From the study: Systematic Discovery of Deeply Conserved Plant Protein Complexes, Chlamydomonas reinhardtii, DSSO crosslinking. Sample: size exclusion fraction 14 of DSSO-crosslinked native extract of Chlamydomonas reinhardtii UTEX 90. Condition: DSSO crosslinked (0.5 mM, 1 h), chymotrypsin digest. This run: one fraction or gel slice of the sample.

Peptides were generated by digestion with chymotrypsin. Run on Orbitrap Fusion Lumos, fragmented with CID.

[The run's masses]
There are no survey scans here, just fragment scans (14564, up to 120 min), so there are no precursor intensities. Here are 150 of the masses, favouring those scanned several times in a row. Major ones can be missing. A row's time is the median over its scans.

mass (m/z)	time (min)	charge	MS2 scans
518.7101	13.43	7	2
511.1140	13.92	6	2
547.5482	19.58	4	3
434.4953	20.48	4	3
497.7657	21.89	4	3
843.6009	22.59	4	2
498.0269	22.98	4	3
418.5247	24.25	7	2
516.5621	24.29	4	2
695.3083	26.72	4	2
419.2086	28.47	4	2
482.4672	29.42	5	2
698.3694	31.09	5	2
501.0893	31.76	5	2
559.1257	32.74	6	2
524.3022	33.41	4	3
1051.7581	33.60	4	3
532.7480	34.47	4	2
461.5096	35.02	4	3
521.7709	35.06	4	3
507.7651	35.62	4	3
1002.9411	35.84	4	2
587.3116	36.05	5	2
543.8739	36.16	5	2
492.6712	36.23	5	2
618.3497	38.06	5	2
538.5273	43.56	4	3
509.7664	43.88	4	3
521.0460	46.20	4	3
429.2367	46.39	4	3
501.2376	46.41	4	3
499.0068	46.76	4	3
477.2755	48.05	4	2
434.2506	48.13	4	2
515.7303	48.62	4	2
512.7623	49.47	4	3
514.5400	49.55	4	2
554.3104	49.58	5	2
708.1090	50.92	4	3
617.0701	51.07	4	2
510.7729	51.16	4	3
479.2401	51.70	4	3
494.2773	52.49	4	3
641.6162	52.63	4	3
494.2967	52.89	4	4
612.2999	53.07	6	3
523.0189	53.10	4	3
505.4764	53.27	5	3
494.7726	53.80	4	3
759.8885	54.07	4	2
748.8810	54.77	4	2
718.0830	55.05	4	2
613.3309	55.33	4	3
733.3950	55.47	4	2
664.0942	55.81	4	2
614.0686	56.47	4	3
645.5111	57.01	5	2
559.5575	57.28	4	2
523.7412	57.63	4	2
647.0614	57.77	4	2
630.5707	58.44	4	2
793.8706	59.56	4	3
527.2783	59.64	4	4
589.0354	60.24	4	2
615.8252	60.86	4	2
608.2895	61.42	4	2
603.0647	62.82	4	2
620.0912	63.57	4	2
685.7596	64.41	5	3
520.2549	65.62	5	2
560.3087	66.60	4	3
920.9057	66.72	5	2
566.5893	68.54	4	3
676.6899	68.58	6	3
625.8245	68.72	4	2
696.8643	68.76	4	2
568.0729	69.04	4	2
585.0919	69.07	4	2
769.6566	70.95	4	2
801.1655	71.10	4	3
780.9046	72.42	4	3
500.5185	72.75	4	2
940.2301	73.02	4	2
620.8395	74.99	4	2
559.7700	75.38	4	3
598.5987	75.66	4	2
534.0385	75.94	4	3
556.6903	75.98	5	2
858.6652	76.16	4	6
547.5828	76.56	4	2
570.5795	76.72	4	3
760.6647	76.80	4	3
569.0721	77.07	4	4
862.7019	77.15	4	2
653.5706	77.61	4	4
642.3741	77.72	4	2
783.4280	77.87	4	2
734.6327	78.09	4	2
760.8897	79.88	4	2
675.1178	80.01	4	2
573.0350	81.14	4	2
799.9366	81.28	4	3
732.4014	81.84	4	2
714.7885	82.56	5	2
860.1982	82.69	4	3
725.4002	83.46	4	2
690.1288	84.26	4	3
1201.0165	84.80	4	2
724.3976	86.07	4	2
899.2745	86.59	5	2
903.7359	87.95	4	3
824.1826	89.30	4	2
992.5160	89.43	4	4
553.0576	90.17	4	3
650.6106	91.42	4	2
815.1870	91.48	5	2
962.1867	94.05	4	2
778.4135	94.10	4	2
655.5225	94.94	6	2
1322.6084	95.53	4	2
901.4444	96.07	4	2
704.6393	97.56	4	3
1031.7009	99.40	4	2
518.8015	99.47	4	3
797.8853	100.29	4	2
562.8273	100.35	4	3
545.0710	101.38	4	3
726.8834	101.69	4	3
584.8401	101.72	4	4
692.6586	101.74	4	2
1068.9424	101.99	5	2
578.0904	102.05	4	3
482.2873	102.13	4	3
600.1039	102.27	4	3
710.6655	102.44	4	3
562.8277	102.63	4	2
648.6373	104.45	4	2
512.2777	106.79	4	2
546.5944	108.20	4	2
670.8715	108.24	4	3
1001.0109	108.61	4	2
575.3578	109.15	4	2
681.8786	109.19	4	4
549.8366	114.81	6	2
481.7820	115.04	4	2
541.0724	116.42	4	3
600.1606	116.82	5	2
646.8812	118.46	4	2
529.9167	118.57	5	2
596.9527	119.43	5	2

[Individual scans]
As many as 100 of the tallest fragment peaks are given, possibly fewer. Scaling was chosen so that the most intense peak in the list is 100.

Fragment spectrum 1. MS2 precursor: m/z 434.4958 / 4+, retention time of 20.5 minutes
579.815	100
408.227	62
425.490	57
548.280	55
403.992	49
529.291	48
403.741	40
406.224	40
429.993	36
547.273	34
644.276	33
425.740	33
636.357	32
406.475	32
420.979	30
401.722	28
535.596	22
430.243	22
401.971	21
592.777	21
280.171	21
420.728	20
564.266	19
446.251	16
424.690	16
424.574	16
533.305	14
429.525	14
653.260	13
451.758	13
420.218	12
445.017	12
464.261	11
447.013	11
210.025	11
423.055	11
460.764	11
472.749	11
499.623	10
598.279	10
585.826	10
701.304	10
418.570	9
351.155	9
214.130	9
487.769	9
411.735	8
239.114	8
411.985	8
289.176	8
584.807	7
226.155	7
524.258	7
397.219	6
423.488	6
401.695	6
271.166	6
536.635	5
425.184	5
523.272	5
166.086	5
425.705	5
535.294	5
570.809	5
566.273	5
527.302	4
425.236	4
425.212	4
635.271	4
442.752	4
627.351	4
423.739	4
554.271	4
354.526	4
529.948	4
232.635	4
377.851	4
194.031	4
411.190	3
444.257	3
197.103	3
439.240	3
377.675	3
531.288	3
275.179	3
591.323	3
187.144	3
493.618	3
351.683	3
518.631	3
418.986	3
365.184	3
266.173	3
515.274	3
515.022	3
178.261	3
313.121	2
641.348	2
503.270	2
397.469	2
Candidate: HTPKLTLEQRRENL 0.99
Source protein: Large ribosomal subunit protein uL18 C-terminal eukaryotes domain-containing protein (CHLRE_14g621450v5, A8HP55)
Fragment ions:
m/z 531.29: y4
m/z 408.23: y6^2
m/z 472.75: y7^2
m/z 529.29: y8^2
m/z 579.82: y9^2
m/z 636.36: y10^2
m/z 424.57: y10^3
m/z 499.62: y12^3
m/z 533.31: y13^3
m/z 239.11: b2
m/z 464.26: b4
m/z 232.64: b4^2
m/z 289.18: b5^2
m/z 460.76: b8^2
m/z 535.29: b13^3
m/z 570.81: y9-H2O^2
m/z 627.35: y10-H2O^2
m/z 446.25: b4-H2O
m/z 280.17: b5-H2O^2
m/z 451.76: b8-H2O^2
m/z 429.99: precursor-H2O^4
m/z 430.24: precursor-NH3^4

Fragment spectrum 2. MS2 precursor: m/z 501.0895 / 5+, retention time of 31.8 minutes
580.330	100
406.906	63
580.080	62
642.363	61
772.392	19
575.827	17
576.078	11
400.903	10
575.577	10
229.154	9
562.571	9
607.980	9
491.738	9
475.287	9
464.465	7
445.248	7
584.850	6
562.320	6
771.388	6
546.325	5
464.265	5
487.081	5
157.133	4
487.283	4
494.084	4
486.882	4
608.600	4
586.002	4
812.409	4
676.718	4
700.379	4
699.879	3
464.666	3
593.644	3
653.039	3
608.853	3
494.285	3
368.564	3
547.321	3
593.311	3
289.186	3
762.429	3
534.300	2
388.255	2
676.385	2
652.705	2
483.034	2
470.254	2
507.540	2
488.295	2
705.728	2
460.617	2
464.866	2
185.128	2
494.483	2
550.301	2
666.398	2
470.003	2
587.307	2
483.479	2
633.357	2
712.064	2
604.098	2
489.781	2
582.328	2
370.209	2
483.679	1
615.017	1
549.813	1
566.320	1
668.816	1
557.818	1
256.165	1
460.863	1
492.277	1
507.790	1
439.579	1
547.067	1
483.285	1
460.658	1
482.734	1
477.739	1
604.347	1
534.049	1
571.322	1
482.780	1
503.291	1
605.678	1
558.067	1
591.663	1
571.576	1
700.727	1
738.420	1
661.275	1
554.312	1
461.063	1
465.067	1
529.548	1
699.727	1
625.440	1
Candidate: AIAIKKVSELDDDKTKTVASVAKA 0.99
Source protein: Uncharacterized protein (CHLRE_06g272850v5, A8HVP7)
Fragment ions:
m/z 289.19: y3
m/z 388.26: y4
m/z 475.29: y5
m/z 546.33: y6
m/z 488.30: y10^2
m/z 368.56: y11^3
m/z 406.91: y12^3
m/z 445.25: y13^3
m/z 593.31: y17^3
m/z 464.27: y22^5
m/z 486.88: y23^5
m/z 185.13: b2
m/z 256.17: b3
m/z 625.44: b6
m/z 584.85: b11^2
m/z 642.36: b12^2
m/z 699.88: b13^2
m/z 586.00: b16^3
m/z 652.71: b18^3
m/z 676.39: b19^3
m/z 738.42: b21^3
m/z 633.36: b12-H2O^2
m/z 157.13: a2
m/z 464.47: y22^5 M+1
m/z 464.67: y22^5 M+2
m/z 464.87: y22^5 M+3
m/z 487.08: y23^5 M+1
m/z 487.28: y23^5 M+2
m/z 593.64: y17^3 M+1
m/z 653.04: b18^3 M+1
m/z 676.72: b19^3 M+1
m/z 700.38: b13^2 M+1

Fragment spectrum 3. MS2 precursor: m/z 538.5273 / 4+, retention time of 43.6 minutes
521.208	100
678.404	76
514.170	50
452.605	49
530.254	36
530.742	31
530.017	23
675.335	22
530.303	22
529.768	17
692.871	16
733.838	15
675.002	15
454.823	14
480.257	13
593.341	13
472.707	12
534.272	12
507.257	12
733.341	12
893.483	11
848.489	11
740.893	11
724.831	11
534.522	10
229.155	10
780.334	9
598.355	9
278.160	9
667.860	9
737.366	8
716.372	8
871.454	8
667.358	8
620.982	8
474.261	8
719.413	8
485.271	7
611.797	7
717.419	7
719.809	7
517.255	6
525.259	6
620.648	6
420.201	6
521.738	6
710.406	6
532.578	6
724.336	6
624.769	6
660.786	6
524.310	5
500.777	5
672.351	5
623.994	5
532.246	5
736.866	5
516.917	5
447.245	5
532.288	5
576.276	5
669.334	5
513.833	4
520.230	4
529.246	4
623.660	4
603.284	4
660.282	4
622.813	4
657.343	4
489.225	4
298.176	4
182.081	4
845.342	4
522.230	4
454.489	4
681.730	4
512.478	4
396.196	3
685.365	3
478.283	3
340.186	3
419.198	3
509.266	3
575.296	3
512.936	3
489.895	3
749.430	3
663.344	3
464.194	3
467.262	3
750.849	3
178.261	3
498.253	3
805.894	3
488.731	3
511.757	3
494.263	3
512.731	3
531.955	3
Candidate: KYHLHEVDEAYNKIKTY 0.90
Source protein: Fe-assimilating protein 1 (h43, Q9LD42)
Fragment ions:
m/z 182.08: y1
m/z 524.31: y4
m/z 500.78: y8^2
m/z 622.81: y10^2
m/z 672.35: y11^2
m/z 736.87: y12^2
m/z 620.65: y15^3
m/z 675.00: y16^3
m/z 340.19: b5^2
m/z 511.76: b8^2
m/z 576.28: b9^2
m/z 611.80: b10^2
m/z 623.66: b15^3
m/z 657.34: b16^3
m/z 663.34: y11-H2O^2
m/z 396.20: b6-NH3^2
m/z 603.28: b10-NH3^2
m/z 534.27: precursor-NH3^4
m/z 534.52: precursor-NH3^4 M+1
m/z 620.98: y15^3 M+1
m/z 623.99: b15^3 M+1
m/z 675.34: y16^3 M+1
m/z 737.37: y12^2 M+1

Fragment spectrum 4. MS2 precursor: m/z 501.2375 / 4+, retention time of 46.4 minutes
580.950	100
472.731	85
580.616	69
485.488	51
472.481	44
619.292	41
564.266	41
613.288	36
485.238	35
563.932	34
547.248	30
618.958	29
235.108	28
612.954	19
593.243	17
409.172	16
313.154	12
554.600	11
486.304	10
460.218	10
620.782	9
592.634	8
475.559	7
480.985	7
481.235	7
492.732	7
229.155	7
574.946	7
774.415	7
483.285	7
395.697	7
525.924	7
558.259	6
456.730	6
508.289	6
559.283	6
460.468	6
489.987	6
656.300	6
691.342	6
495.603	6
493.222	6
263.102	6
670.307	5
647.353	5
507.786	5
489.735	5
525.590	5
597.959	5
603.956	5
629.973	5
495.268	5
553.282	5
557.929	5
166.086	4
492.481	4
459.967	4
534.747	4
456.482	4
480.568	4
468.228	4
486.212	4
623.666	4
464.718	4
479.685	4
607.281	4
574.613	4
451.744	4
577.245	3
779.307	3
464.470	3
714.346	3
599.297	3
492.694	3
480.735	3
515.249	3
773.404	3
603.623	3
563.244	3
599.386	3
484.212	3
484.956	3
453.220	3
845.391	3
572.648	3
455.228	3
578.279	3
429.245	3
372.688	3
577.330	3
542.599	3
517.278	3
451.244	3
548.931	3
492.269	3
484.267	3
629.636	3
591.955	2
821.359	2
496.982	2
Candidate: DFGKDKAFPM(ox)RDQHFF 0.99
Source protein: 38 kDa ribosome-associated protein (Rap38, Q6Y682)
Fragment ions:
m/z 166.09: y1
m/z 313.15: y2
m/z 547.25: y8^2
m/z 620.78: y9^2
m/z 656.30: y10^2
m/z 480.57: y11^3
m/z 580.62: y14^3
m/z 629.64: y15^3
m/z 472.48: y15^4
m/z 263.10: b2
m/z 563.24: b5
m/z 691.34: b6
m/z 455.23: b8^2
m/z 475.56: b12^3
m/z 845.39: b14^2
m/z 563.93: b14^3
m/z 612.95: b15^3
m/z 515.25: y8-CH4SO^2
m/z 372.69: b7-H2O^2
m/z 235.11: a2
m/z 485.24: precursor-CH4SO^4
m/z 496.98: precursor-NH3^4
m/z 429.25: int(GKDK)
m/z 472.73: y15^4 M+1
m/z 485.49: precursor-CH4SO^4 M+1
m/z 564.27: b14^3 M+1
m/z 580.95: y14^3 M+1
m/z 613.29: b15^3 M+1
m/z 629.97: y15^3 M+1

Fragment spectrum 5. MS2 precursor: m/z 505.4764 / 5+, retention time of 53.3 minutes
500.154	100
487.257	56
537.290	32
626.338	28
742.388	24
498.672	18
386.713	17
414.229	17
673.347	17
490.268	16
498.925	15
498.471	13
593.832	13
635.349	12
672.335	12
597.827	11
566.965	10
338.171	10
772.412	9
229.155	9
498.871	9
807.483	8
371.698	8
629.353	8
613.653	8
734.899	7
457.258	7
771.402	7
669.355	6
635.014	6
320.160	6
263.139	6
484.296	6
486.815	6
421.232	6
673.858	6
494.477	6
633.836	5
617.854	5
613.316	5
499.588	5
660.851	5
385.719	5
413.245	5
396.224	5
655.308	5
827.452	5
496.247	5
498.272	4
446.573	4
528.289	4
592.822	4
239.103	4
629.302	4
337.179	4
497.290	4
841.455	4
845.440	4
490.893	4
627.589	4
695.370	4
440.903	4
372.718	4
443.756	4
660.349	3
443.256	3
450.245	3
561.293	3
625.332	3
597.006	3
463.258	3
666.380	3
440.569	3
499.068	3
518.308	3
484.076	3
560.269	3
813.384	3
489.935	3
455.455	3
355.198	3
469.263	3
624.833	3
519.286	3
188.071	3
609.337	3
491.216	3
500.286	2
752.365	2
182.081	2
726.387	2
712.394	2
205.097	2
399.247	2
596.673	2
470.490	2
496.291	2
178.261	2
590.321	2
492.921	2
Candidate: QNKIDLITEPNAISQHDAIKKF 0.90
Source protein: Elongation factor Tu, chloroplastic (CHLRE_02g098450v5, A8I232)
Fragment ions:
m/z 537.29: y9^2
m/z 593.83: y10^2
m/z 396.22: y10^3
m/z 629.35: y11^2
m/z 734.90: y13^2
m/z 490.27: y13^3
m/z 566.97: y15^3
m/z 712.39: b6
m/z 413.25: b7^2
m/z 528.29: b9^2
m/z 633.84: b11^2
m/z 669.36: b12^2
m/z 841.46: y7-NH3
m/z 421.23: y7-NH3^2
m/z 726.39: y13-NH3^2
m/z 695.37: b6-NH3
m/z 519.29: b9-H2O^2
m/z 624.83: b11-H2O^2
m/z 660.35: b12-H2O^2
m/z 625.33: b11-H2O^2 M+1
m/z 660.85: b12-H2O^2 M+1

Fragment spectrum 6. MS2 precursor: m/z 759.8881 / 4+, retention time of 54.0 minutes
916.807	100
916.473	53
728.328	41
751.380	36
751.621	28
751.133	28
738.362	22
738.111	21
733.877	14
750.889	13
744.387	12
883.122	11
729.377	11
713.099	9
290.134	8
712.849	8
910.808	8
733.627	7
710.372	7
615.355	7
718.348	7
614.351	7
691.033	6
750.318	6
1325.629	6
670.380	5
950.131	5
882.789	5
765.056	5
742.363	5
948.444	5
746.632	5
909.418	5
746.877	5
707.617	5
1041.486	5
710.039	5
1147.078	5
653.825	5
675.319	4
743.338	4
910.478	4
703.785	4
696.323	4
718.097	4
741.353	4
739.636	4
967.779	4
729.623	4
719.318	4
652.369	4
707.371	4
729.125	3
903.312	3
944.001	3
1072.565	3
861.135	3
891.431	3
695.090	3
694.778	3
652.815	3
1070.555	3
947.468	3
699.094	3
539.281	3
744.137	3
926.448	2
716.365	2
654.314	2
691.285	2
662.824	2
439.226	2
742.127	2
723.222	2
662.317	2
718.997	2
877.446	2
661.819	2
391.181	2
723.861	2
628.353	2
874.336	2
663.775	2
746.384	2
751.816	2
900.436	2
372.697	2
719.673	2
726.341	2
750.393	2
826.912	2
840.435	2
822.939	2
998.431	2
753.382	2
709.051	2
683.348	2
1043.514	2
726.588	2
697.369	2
Candidate: FRSTPVSDGKQGVATLLETTGM(ox)PKQTPSS 0.90
Source protein: Uncharacterized protein (CHLRE_10g420700v5, A8ICT4)
Fragment ions:
m/z 290.13: y3
m/z 391.18: y4
m/z 744.39: y7
m/z 372.70: y7^2
m/z 891.43: y8
m/z 948.44: y9
m/z 753.38: y14^2
m/z 697.37: y20^3
m/z 716.37: y21^3
m/z 947.47: b9
m/z 822.94: b16^2
m/z 944.00: b18^2
m/z 1147.08: b22^2
m/z 765.06: b22^3
m/z 882.79: b25^3
m/z 916.47: b26^3
m/z 883.12: b25^3 M+1
m/z 916.81: b26^3 M+1

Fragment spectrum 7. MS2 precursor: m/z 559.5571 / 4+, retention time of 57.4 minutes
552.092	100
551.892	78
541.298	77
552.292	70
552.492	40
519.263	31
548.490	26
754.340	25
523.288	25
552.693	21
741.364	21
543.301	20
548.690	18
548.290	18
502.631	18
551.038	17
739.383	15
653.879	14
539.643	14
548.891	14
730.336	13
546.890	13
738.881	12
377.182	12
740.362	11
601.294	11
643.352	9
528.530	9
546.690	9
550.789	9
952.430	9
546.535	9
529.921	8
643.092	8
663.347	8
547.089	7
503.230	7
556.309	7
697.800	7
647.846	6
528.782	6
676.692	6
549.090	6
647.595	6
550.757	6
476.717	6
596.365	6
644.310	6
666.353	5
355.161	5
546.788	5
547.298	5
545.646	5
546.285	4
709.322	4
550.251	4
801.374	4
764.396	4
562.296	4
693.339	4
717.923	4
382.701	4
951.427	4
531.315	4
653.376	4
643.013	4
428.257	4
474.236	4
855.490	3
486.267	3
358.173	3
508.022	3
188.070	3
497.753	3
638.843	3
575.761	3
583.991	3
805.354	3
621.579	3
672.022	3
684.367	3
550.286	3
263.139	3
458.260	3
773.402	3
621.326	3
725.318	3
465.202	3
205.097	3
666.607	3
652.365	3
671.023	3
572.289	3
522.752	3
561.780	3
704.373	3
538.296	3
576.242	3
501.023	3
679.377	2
Candidate: SIREDEAKDLVRGTRITLY 0.90
Source protein: Heat shock protein 90C (HSP90C, Q66T67)
Fragment ions:
m/z 596.37: y10^2
m/z 653.88: y11^2
m/z 717.92: y12^2
m/z 502.63: y13^3
m/z 545.65: y14^3
m/z 583.99: y15^3
m/z 486.27: b4
m/z 601.29: b5
m/z 730.34: b6
m/z 801.37: b7
m/z 522.75: b9^2

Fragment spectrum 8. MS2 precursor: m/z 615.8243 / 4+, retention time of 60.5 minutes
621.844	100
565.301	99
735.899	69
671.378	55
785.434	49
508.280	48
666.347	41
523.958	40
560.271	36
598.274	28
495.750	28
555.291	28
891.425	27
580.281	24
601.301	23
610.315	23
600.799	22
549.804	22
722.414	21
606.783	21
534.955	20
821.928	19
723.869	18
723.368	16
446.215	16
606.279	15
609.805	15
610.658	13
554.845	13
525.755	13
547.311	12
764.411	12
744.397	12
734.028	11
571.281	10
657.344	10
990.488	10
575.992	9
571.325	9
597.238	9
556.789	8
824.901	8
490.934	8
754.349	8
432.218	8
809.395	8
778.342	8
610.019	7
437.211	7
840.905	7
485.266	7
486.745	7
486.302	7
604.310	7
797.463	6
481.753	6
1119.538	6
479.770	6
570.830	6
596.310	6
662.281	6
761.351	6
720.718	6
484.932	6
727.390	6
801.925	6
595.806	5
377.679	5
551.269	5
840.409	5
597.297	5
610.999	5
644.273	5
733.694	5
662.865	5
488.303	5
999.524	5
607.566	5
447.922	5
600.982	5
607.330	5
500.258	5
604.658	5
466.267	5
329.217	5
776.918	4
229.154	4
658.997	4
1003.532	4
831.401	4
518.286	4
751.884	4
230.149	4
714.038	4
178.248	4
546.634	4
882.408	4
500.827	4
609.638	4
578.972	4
Candidate: TKATC(cam)DTIVEVLNGGDATKPRTL 0.99
Source protein: Uncharacterized protein (CHLRE_09g392867v5, A0A2K3DCH9)
Fragment ions:
m/z 486.30: y4
m/z 479.77: y9^2
m/z 508.28: y10^2
m/z 565.30: y11^2
m/z 621.84: y12^2
m/z 671.38: y13^2
m/z 447.92: y13^3
m/z 735.90: y14^2
m/z 490.93: y14^3
m/z 785.43: y15^2
m/z 523.96: y15^3
m/z 230.15: b2
m/z 778.34: b7
m/z 891.43: b8
m/z 446.22: b8^2
m/z 990.49: b9
m/z 495.75: b9^2
m/z 1119.54: b10
m/z 560.27: b10^2
m/z 609.81: b11^2
m/z 666.35: b12^2
m/z 723.37: b13^2
m/z 751.88: b14^2
m/z 659.00: b19^3
m/z 556.79: y11-NH3^2
m/z 662.87: y13-NH3^2
m/z 727.39: y14-NH3^2
m/z 776.92: y15-NH3^2
m/z 437.21: b8-H2O^2
m/z 486.75: b9-H2O^2
m/z 551.27: b10-H2O^2
m/z 600.80: b11-H2O^2
m/z 657.34: b12-H2O^2
m/z 601.30: b11-H2O^2 M+1
m/z 723.87: b13^2 M+1

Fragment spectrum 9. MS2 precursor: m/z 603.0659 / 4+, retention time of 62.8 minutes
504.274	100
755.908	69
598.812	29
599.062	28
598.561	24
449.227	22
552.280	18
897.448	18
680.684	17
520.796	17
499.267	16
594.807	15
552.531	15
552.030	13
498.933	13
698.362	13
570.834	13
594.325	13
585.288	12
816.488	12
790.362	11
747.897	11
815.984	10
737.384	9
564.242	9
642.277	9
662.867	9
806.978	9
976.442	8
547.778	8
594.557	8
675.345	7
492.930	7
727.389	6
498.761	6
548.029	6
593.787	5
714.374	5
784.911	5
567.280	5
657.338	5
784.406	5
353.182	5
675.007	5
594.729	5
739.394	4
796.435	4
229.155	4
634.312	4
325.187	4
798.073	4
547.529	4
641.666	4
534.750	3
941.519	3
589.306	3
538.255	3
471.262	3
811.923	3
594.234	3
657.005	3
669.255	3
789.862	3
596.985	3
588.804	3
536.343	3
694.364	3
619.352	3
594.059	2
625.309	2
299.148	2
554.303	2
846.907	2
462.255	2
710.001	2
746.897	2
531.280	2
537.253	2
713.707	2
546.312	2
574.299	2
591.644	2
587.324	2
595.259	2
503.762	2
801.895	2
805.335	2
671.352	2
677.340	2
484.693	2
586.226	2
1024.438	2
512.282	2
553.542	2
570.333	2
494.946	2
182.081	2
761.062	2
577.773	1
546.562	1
Candidate: QAAVARNMNESLKVPEFRVSY 0.99
Source protein: Dihydrolipoamide acetyltransferase component of pyruvate dehydrogenase complex (CHLRE_03g158900v5, A0A2K3DW88)
Fragment ions:
m/z 182.08: y1
m/z 671.35: y5
m/z 897.45: y7
m/z 449.23: y7^2
m/z 498.76: y8^2
m/z 619.35: y10^2
m/z 662.87: y11^2
m/z 727.39: y12^2
m/z 784.41: y13^2
m/z 657.01: y16^3
m/z 680.68: y17^3
m/z 713.71: y18^3
m/z 737.38: y19^3
m/z 761.06: y20^3
m/z 353.18: b4-NH3
m/z 694.36: b7-NH3
m/z 534.75: b10-NH3^2
m/z 577.77: b11-H2O^2
m/z 634.31: b12-H2O^2
m/z 698.36: b13-H2O^2
m/z 747.90: b14-H2O^2
m/z 598.56: precursor-H2O^4
m/z 598.81: precursor-NH3^4
m/z 599.06: precursor-NH3^4 M+1
m/z 657.34: y16^3 M+1
m/z 784.91: y13^2 M+1

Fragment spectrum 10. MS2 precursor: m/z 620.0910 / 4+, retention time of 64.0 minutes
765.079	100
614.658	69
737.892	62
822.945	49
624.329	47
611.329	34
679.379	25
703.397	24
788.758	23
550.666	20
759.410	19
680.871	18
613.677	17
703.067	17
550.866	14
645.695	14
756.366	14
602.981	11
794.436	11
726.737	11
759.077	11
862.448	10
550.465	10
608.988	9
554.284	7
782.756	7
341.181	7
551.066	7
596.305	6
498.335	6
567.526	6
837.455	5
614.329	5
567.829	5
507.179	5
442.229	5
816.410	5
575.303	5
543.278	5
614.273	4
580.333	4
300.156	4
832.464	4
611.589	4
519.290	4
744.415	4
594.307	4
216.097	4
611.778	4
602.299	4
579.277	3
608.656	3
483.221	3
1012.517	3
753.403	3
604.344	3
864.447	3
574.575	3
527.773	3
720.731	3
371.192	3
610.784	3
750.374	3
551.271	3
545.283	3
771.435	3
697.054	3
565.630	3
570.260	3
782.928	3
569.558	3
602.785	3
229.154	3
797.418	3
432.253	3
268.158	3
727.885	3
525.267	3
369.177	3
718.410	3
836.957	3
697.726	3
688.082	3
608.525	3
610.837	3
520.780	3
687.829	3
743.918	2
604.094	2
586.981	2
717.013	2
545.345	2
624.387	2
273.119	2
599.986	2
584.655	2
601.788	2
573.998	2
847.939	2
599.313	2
Candidate: IADAATGTLVEIM(ox)PKSGGKLRSVF 0.90
Source protein: 3-carboxymuconate cyclase (CHLRE_06g265300v5, A0A2K3DMY6)
Fragment ions:
m/z 432.25: y8^2
m/z 718.41: y13^2
m/z 782.93: y14^2
m/z 832.46: y15^2
m/z 645.70: y18^3
m/z 679.38: y19^3
m/z 726.74: y21^3
m/z 765.08: y22^3
m/z 788.76: y23^3
m/z 300.16: b3
m/z 371.19: b4
m/z 442.23: b5
m/z 543.28: b6
m/z 771.44: b23^3
m/z 604.34: y5-NH3
m/z 525.27: b6-H2O
m/z 604.09: precursor-CH4SO^4

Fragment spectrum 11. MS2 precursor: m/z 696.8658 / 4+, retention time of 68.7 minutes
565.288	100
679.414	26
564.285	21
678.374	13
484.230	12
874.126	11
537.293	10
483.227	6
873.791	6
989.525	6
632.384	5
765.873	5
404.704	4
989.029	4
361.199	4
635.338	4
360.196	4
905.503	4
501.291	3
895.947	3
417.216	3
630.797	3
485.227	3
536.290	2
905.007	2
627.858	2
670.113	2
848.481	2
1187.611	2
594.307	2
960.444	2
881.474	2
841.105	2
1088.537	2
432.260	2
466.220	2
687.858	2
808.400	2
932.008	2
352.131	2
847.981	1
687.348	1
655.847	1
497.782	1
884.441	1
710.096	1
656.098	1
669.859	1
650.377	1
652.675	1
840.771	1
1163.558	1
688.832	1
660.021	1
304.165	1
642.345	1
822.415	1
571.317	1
Candidate: GVVKPGDEVIFLPTHTTANPC(cam)TGKVF 0.90
Source protein: Elongation factor Tu, chloroplastic (CHLRE_12g498600v5, A0A2K3D3E1)
Fragment ions:
m/z 808.40: y7
m/z 404.70: y7^2
m/z 765.87: y14^2
m/z 822.42: y15^2
m/z 895.95: y16^2
m/z 881.47: b9
m/z 497.78: b10^2
m/z 571.32: b11^2
m/z 627.86: b12^2
m/z 932.01: b18^2
m/z 989.03: b19^2
m/z 840.77: b24^3
m/z 873.79: b25^3
m/z 432.26: y4-H2O
m/z 841.11: b24^3 M+1
m/z 874.13: b25^3 M+1
m/z 989.53: b19^2 M+1

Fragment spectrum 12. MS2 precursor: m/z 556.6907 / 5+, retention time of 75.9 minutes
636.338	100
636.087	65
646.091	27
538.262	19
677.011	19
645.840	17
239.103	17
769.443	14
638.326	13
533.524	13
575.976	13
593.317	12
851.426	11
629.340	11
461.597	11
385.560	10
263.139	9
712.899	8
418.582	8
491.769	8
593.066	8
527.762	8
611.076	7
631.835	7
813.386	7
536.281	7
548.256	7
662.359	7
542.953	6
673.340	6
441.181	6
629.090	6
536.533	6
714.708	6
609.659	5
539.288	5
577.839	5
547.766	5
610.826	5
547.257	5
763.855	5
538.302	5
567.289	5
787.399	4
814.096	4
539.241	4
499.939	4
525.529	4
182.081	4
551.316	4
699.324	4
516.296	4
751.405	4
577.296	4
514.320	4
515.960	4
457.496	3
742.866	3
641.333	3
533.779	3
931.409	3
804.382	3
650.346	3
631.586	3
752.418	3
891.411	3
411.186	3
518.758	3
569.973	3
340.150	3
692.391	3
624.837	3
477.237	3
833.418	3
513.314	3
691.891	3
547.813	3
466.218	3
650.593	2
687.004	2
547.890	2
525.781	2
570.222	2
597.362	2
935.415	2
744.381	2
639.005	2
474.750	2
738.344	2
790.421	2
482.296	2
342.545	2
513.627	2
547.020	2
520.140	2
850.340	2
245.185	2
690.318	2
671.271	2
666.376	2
Candidate: KNRKGLSQLEVEDEVTSDLARATGY 0.99
Source protein: Coatomer subunit beta (CHLRE_04g217921v5, A0A2K3DTG4)
Fragment ions:
m/z 182.08: y1
m/z 239.10: y2
m/z 340.15: y3
m/z 411.19: y4
m/z 567.29: y5
m/z 638.33: y6
m/z 751.41: y7
m/z 477.24: y9^2
m/z 527.76: y10^2
m/z 577.30: y11^2
m/z 699.32: y13^2
m/z 763.86: y14^2
m/z 813.39: y15^2
m/z 513.31: b9^2
m/z 342.55: b9^3
m/z 577.84: b10^2
m/z 385.56: b10^3
m/z 418.58: b11^3
m/z 691.89: b12^2
m/z 461.60: b12^3
m/z 499.94: b13^3
m/z 542.95: b14^3
m/z 575.98: b15^3
m/z 609.66: b16^3
m/z 677.01: b18^3
m/z 714.71: b19^3
m/z 790.42: b21^3
m/z 814.10: b22^3
m/z 518.76: y10-H2O^2
m/z 804.38: y15-H2O^2
m/z 692.39: b12^2 M+1

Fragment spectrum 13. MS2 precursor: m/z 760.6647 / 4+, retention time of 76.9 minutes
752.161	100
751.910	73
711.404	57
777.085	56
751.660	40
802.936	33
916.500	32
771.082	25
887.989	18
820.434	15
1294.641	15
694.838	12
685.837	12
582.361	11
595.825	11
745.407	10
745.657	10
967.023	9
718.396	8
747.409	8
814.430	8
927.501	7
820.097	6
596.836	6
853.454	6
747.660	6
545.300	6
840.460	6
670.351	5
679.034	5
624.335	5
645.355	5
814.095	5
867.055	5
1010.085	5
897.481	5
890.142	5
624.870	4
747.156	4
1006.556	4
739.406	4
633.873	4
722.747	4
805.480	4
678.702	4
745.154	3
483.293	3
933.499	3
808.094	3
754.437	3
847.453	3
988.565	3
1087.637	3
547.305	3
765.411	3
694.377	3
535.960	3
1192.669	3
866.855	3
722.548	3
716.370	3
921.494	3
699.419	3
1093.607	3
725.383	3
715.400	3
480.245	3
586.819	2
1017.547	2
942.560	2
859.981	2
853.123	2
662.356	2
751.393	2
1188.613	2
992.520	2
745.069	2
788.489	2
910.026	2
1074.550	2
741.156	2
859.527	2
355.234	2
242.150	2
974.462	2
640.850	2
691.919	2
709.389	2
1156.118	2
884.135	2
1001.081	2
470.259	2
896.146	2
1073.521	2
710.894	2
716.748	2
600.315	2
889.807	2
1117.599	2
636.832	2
Candidate: LQLQVEPPTTTGGIPATIEAVEKRKAEY 0.90
Source protein: Uncharacterized protein (CHLRE_11g478800v5, A0A2K3D8I4)
Fragment ions:
m/z 1093.61: y9
m/z 547.31: y9^2
m/z 802.94: y14^2
m/z 887.99: y16^2
m/z 916.50: y17^2
m/z 967.02: y18^2
m/z 1017.55: y19^2
m/z 678.70: y19^3
m/z 777.09: y22^3
m/z 820.10: y23^3
m/z 853.12: y24^3
m/z 933.50: y26^3
m/z 242.15: b2
m/z 355.23: b3
m/z 483.29: b4
m/z 582.36: b5
m/z 711.40: b6
m/z 1006.56: b9
m/z 745.41: y13-H2O^2
m/z 1156.12: y22-H2O^2
m/z 694.38: b6-NH3
m/z 470.26: int(LQVE)
m/z 679.03: y19^3 M+1
m/z 820.43: y23^3 M+1
m/z 853.45: y24^3 M+1

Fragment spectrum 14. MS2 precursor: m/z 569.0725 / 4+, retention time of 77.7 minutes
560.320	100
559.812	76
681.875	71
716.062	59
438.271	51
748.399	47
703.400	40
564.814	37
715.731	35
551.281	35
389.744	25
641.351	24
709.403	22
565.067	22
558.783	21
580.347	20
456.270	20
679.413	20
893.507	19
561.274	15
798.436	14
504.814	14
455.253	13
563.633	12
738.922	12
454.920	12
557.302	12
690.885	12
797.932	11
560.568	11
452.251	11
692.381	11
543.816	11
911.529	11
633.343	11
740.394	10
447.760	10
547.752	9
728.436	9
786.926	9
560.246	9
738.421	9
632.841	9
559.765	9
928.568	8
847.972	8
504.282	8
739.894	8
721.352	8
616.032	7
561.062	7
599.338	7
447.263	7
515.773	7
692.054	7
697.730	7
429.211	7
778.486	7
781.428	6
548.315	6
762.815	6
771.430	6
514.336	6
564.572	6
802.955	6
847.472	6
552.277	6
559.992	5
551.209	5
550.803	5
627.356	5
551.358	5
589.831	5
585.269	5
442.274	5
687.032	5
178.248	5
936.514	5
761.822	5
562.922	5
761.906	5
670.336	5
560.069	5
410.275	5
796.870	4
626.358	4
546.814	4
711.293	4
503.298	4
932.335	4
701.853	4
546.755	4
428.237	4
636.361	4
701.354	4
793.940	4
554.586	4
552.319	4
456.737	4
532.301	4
Candidate: KANDKIQLPSWVDVVKTGKF 0.99
Source protein: Small ribosomal subunit protein eS19 (CHLRE_02g106600v5, A8I403)
Fragment ions:
m/z 452.25: y4
m/z 580.35: y5
m/z 679.41: y6
m/z 778.49: y7
m/z 389.74: y7^2
m/z 893.51: y8
m/z 447.26: y8^2
m/z 589.83: y10^2
m/z 633.34: y11^2
m/z 681.88: y12^2
m/z 454.92: y12^3
m/z 738.42: y13^2
m/z 692.05: y18^3
m/z 715.73: y19^3
m/z 429.21: b4
m/z 557.30: b5
m/z 798.44: b7
m/z 911.53: b8
m/z 456.27: b8^2
m/z 548.32: b10^2
m/z 641.35: b11^2
m/z 690.89: b12^2
m/z 748.40: b13^2
m/z 797.93: b14^2
m/z 532.30: b14^3
m/z 847.47: b15^2
m/z 703.40: b19^3
m/z 793.94: y14-NH3^2
m/z 781.43: b7-NH3
m/z 447.76: b8-NH3^2
m/z 632.84: b11-NH3^2
m/z 739.89: b13-NH3^2
m/z 564.57: precursor-H2O^4
m/z 564.81: precursor-NH3^4
m/z 585.27: int(PSWVD)
m/z 455.25: y12^3 M+1
m/z 565.07: precursor-NH3^4 M+1
m/z 716.06: y19^3 M+1
m/z 738.92: y13^2 M+1
m/z 740.39: b13-NH3^2 M+1
m/z 847.97: b15^2 M+1

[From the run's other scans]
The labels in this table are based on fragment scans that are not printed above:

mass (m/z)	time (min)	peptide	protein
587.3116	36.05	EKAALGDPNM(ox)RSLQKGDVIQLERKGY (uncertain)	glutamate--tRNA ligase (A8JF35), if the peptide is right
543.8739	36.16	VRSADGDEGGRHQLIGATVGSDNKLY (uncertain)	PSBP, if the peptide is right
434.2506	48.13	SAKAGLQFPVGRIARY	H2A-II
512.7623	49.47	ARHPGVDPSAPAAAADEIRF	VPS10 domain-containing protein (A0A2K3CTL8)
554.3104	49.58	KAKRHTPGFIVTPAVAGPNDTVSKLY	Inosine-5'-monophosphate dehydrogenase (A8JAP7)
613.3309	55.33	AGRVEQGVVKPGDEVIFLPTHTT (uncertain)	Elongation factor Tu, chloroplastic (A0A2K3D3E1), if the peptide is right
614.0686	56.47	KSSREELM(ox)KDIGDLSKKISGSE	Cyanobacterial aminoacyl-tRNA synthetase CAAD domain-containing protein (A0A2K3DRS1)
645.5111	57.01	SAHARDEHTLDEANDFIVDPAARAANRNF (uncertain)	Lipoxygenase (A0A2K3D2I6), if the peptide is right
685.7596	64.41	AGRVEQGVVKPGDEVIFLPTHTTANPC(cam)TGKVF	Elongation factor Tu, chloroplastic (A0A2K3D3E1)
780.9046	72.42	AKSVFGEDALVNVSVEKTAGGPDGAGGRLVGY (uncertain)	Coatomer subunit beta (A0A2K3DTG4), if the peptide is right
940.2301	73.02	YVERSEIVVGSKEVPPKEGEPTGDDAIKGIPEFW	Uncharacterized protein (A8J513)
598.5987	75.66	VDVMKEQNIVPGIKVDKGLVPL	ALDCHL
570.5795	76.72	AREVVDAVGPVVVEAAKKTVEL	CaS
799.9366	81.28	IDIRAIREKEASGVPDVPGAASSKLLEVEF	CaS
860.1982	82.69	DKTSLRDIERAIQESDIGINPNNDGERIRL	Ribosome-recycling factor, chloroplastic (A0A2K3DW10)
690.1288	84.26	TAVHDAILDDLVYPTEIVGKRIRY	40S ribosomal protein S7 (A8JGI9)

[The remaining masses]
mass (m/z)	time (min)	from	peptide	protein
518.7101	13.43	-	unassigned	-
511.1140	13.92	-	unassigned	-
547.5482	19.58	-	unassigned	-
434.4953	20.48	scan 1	HTPKLTLEQRRENL	Large ribosomal subunit protein uL18 C-terminal eukaryotes domain-containing protein (A8HP55)
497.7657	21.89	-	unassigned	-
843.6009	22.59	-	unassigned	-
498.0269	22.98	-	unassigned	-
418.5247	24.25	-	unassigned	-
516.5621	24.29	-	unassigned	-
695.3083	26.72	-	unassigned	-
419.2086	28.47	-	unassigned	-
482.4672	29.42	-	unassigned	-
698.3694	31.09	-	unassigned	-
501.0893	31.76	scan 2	AIAIKKVSELDDDKTKTVASVAKA	Uncharacterized protein (A8HVP7)
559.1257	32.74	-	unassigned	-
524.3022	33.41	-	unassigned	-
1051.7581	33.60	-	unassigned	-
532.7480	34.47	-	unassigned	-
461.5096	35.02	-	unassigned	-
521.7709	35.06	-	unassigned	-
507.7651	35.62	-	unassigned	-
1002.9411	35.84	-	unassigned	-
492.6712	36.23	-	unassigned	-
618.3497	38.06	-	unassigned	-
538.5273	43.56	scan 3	KYHLHEVDEAYNKIKTY	h43
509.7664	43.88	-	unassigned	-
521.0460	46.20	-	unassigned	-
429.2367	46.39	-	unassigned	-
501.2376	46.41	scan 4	DFGKDKAFPM(ox)RDQHFF	Rap38
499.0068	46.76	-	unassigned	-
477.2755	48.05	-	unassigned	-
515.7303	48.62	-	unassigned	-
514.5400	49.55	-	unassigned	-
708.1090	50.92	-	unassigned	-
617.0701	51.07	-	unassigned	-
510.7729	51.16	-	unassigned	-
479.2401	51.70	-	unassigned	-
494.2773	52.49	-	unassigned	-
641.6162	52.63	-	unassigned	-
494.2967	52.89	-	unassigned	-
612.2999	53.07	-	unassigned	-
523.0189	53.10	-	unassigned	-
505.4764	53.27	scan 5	QNKIDLITEPNAISQHDAIKKF	Elongation factor Tu, chloroplastic (A8I232)
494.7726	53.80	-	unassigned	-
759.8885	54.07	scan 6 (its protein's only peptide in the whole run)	FRSTPVSDGKQGVATLLETTGM(ox)PKQTPSS	Uncharacterized protein (A8ICT4) (rests on one peptide)
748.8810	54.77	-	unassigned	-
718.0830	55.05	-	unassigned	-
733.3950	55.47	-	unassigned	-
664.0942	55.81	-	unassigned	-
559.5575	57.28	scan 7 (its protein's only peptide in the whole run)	SIREDEAKDLVRGTRITLY	HSP90C (rests on one peptide)
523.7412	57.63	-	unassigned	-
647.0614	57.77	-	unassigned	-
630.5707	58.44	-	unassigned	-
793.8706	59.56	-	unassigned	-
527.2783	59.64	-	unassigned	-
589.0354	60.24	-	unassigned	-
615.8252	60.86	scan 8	TKATC(cam)DTIVEVLNGGDATKPRTL	Uncharacterized protein (A0A2K3DCH9)
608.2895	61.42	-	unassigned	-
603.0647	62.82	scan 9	QAAVARNMNESLKVPEFRVSY	Dihydrolipoamide acetyltransferase component of pyruvate dehydrogenase complex (A0A2K3DW88)
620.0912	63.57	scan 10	IADAATGTLVEIM(ox)PKSGGKLRSVF	3-carboxymuconate cyclase (A0A2K3DMY6)
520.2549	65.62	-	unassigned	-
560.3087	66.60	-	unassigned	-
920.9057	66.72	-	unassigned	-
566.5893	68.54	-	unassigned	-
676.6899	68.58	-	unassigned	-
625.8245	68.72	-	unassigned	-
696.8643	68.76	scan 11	GVVKPGDEVIFLPTHTTANPC(cam)TGKVF	Elongation factor Tu, chloroplastic (A0A2K3D3E1)
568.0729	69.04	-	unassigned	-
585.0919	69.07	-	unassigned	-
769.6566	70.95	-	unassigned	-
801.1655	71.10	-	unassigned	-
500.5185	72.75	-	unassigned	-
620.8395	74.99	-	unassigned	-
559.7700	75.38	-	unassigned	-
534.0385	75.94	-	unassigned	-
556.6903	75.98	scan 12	KNRKGLSQLEVEDEVTSDLARATGY	Coatomer subunit beta (A0A2K3DTG4)
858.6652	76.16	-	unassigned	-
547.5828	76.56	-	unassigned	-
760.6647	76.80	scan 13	LQLQVEPPTTTGGIPATIEAVEKRKAEY	Uncharacterized protein (A0A2K3D8I4)
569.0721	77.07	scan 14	KANDKIQLPSWVDVVKTGKF	Small ribosomal subunit protein eS19 (A8I403)
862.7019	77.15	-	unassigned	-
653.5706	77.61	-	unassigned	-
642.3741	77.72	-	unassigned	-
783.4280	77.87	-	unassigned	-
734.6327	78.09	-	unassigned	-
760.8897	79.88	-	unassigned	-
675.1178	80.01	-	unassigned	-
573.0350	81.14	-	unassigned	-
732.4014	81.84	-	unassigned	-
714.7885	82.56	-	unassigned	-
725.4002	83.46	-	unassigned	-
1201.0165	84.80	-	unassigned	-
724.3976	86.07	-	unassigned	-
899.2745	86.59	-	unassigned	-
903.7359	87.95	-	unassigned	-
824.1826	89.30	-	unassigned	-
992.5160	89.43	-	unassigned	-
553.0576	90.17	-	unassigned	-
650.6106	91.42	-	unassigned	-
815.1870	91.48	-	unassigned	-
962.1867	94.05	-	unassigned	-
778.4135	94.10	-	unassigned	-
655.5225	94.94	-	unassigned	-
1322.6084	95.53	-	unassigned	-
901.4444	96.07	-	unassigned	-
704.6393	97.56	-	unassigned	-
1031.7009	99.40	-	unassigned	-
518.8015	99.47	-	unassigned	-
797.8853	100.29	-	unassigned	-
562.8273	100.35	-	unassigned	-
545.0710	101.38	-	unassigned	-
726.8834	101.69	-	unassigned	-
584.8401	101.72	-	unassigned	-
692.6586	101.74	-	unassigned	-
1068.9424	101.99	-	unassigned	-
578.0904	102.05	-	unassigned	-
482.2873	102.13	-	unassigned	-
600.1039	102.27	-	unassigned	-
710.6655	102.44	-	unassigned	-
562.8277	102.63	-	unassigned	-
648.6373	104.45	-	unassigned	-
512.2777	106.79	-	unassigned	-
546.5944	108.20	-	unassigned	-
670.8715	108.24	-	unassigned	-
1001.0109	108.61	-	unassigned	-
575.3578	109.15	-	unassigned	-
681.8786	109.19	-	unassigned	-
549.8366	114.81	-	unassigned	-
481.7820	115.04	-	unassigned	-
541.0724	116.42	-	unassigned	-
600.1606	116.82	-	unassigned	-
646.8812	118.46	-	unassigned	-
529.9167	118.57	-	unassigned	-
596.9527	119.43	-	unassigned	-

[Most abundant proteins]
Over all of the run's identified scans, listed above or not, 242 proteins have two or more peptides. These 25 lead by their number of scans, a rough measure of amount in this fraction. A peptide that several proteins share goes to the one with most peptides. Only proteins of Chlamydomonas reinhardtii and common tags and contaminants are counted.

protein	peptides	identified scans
Fe-assimilating protein 1 (h43, Q9LD42)	22	60
Elongation factor Tu, chloroplastic (CHLRE_12g498600v5, A0A2K3D3E1)	15	25
Protein disulfide-isomerase (PDI, O48949)	14	21
Uncharacterized protein (CHLRE_09g392867v5, A0A2K3DCH9)	14	18
Coatomer subunit alpha (CHLRE_13g565850v5, A0A2K3CZA0)	13	18
Ribulose bisphosphate carboxylase large chain (rbcL, P00877)	12	18
Calcium sensing receptor (CaS, Q75T33)	8	16
Uncharacterized protein (CHLRE_11g478800v5, A0A2K3D8I4)	9	15
ATP synthase subunit alpha (atpA, Q96550)	10	12
Inosine-5'-monophosphate dehydrogenase (CHLRE_14g614300v5, A8JAP7)	7	12
Uncharacterized protein (CHLRE_06g261450v5, A8HXE1)	5	12
Uncharacterized protein (CHLRE_13g568900v5, A8HS59)	4	12
Uncharacterized protein (CHLRE_01g040000v5, A8HMG7)	8	11
Mastigoneme-like protein (Q8LRM7)	7	11
Coatomer subunit beta (CHLRE_04g217921v5, A0A2K3DTG4)	7	11
40S ribosomal protein S7 (CHLRE_12g498900v5, A8JGI9)	6	11
Glyceraldehyde-3-phosphate dehydrogenase A, chloroplastic (GAPA, P50362)	8	10
Uncharacterized protein (CHLRE_10g439900v5, A0A2K3DAF7)	4	10
Photosystem I reaction center subunit III, chloroplastic (PSAF, P12356)	7	9
Large ribosomal subunit protein uL18 C-terminal eukaryotes domain-containing protein (CHLRE_14g621450v5, A8HP55)	5	9
Uncharacterized protein (CHLRE_06g272850v5, A8HVP7)	5	9
Photosystem I reaction center subunit VI, chloroplastic (PSAH, P13352)	4	9
Small ribosomal subunit protein eS19 (CHLRE_02g106600v5, A8I403)	3	9
Alpha-2-macroglobulin domain-containing protein (CHLRE_16g677205v5, A0A2K3CVV5)	8	8
Uncharacterized protein (CHLRE_09g388200v5, A8IZK3)	7	8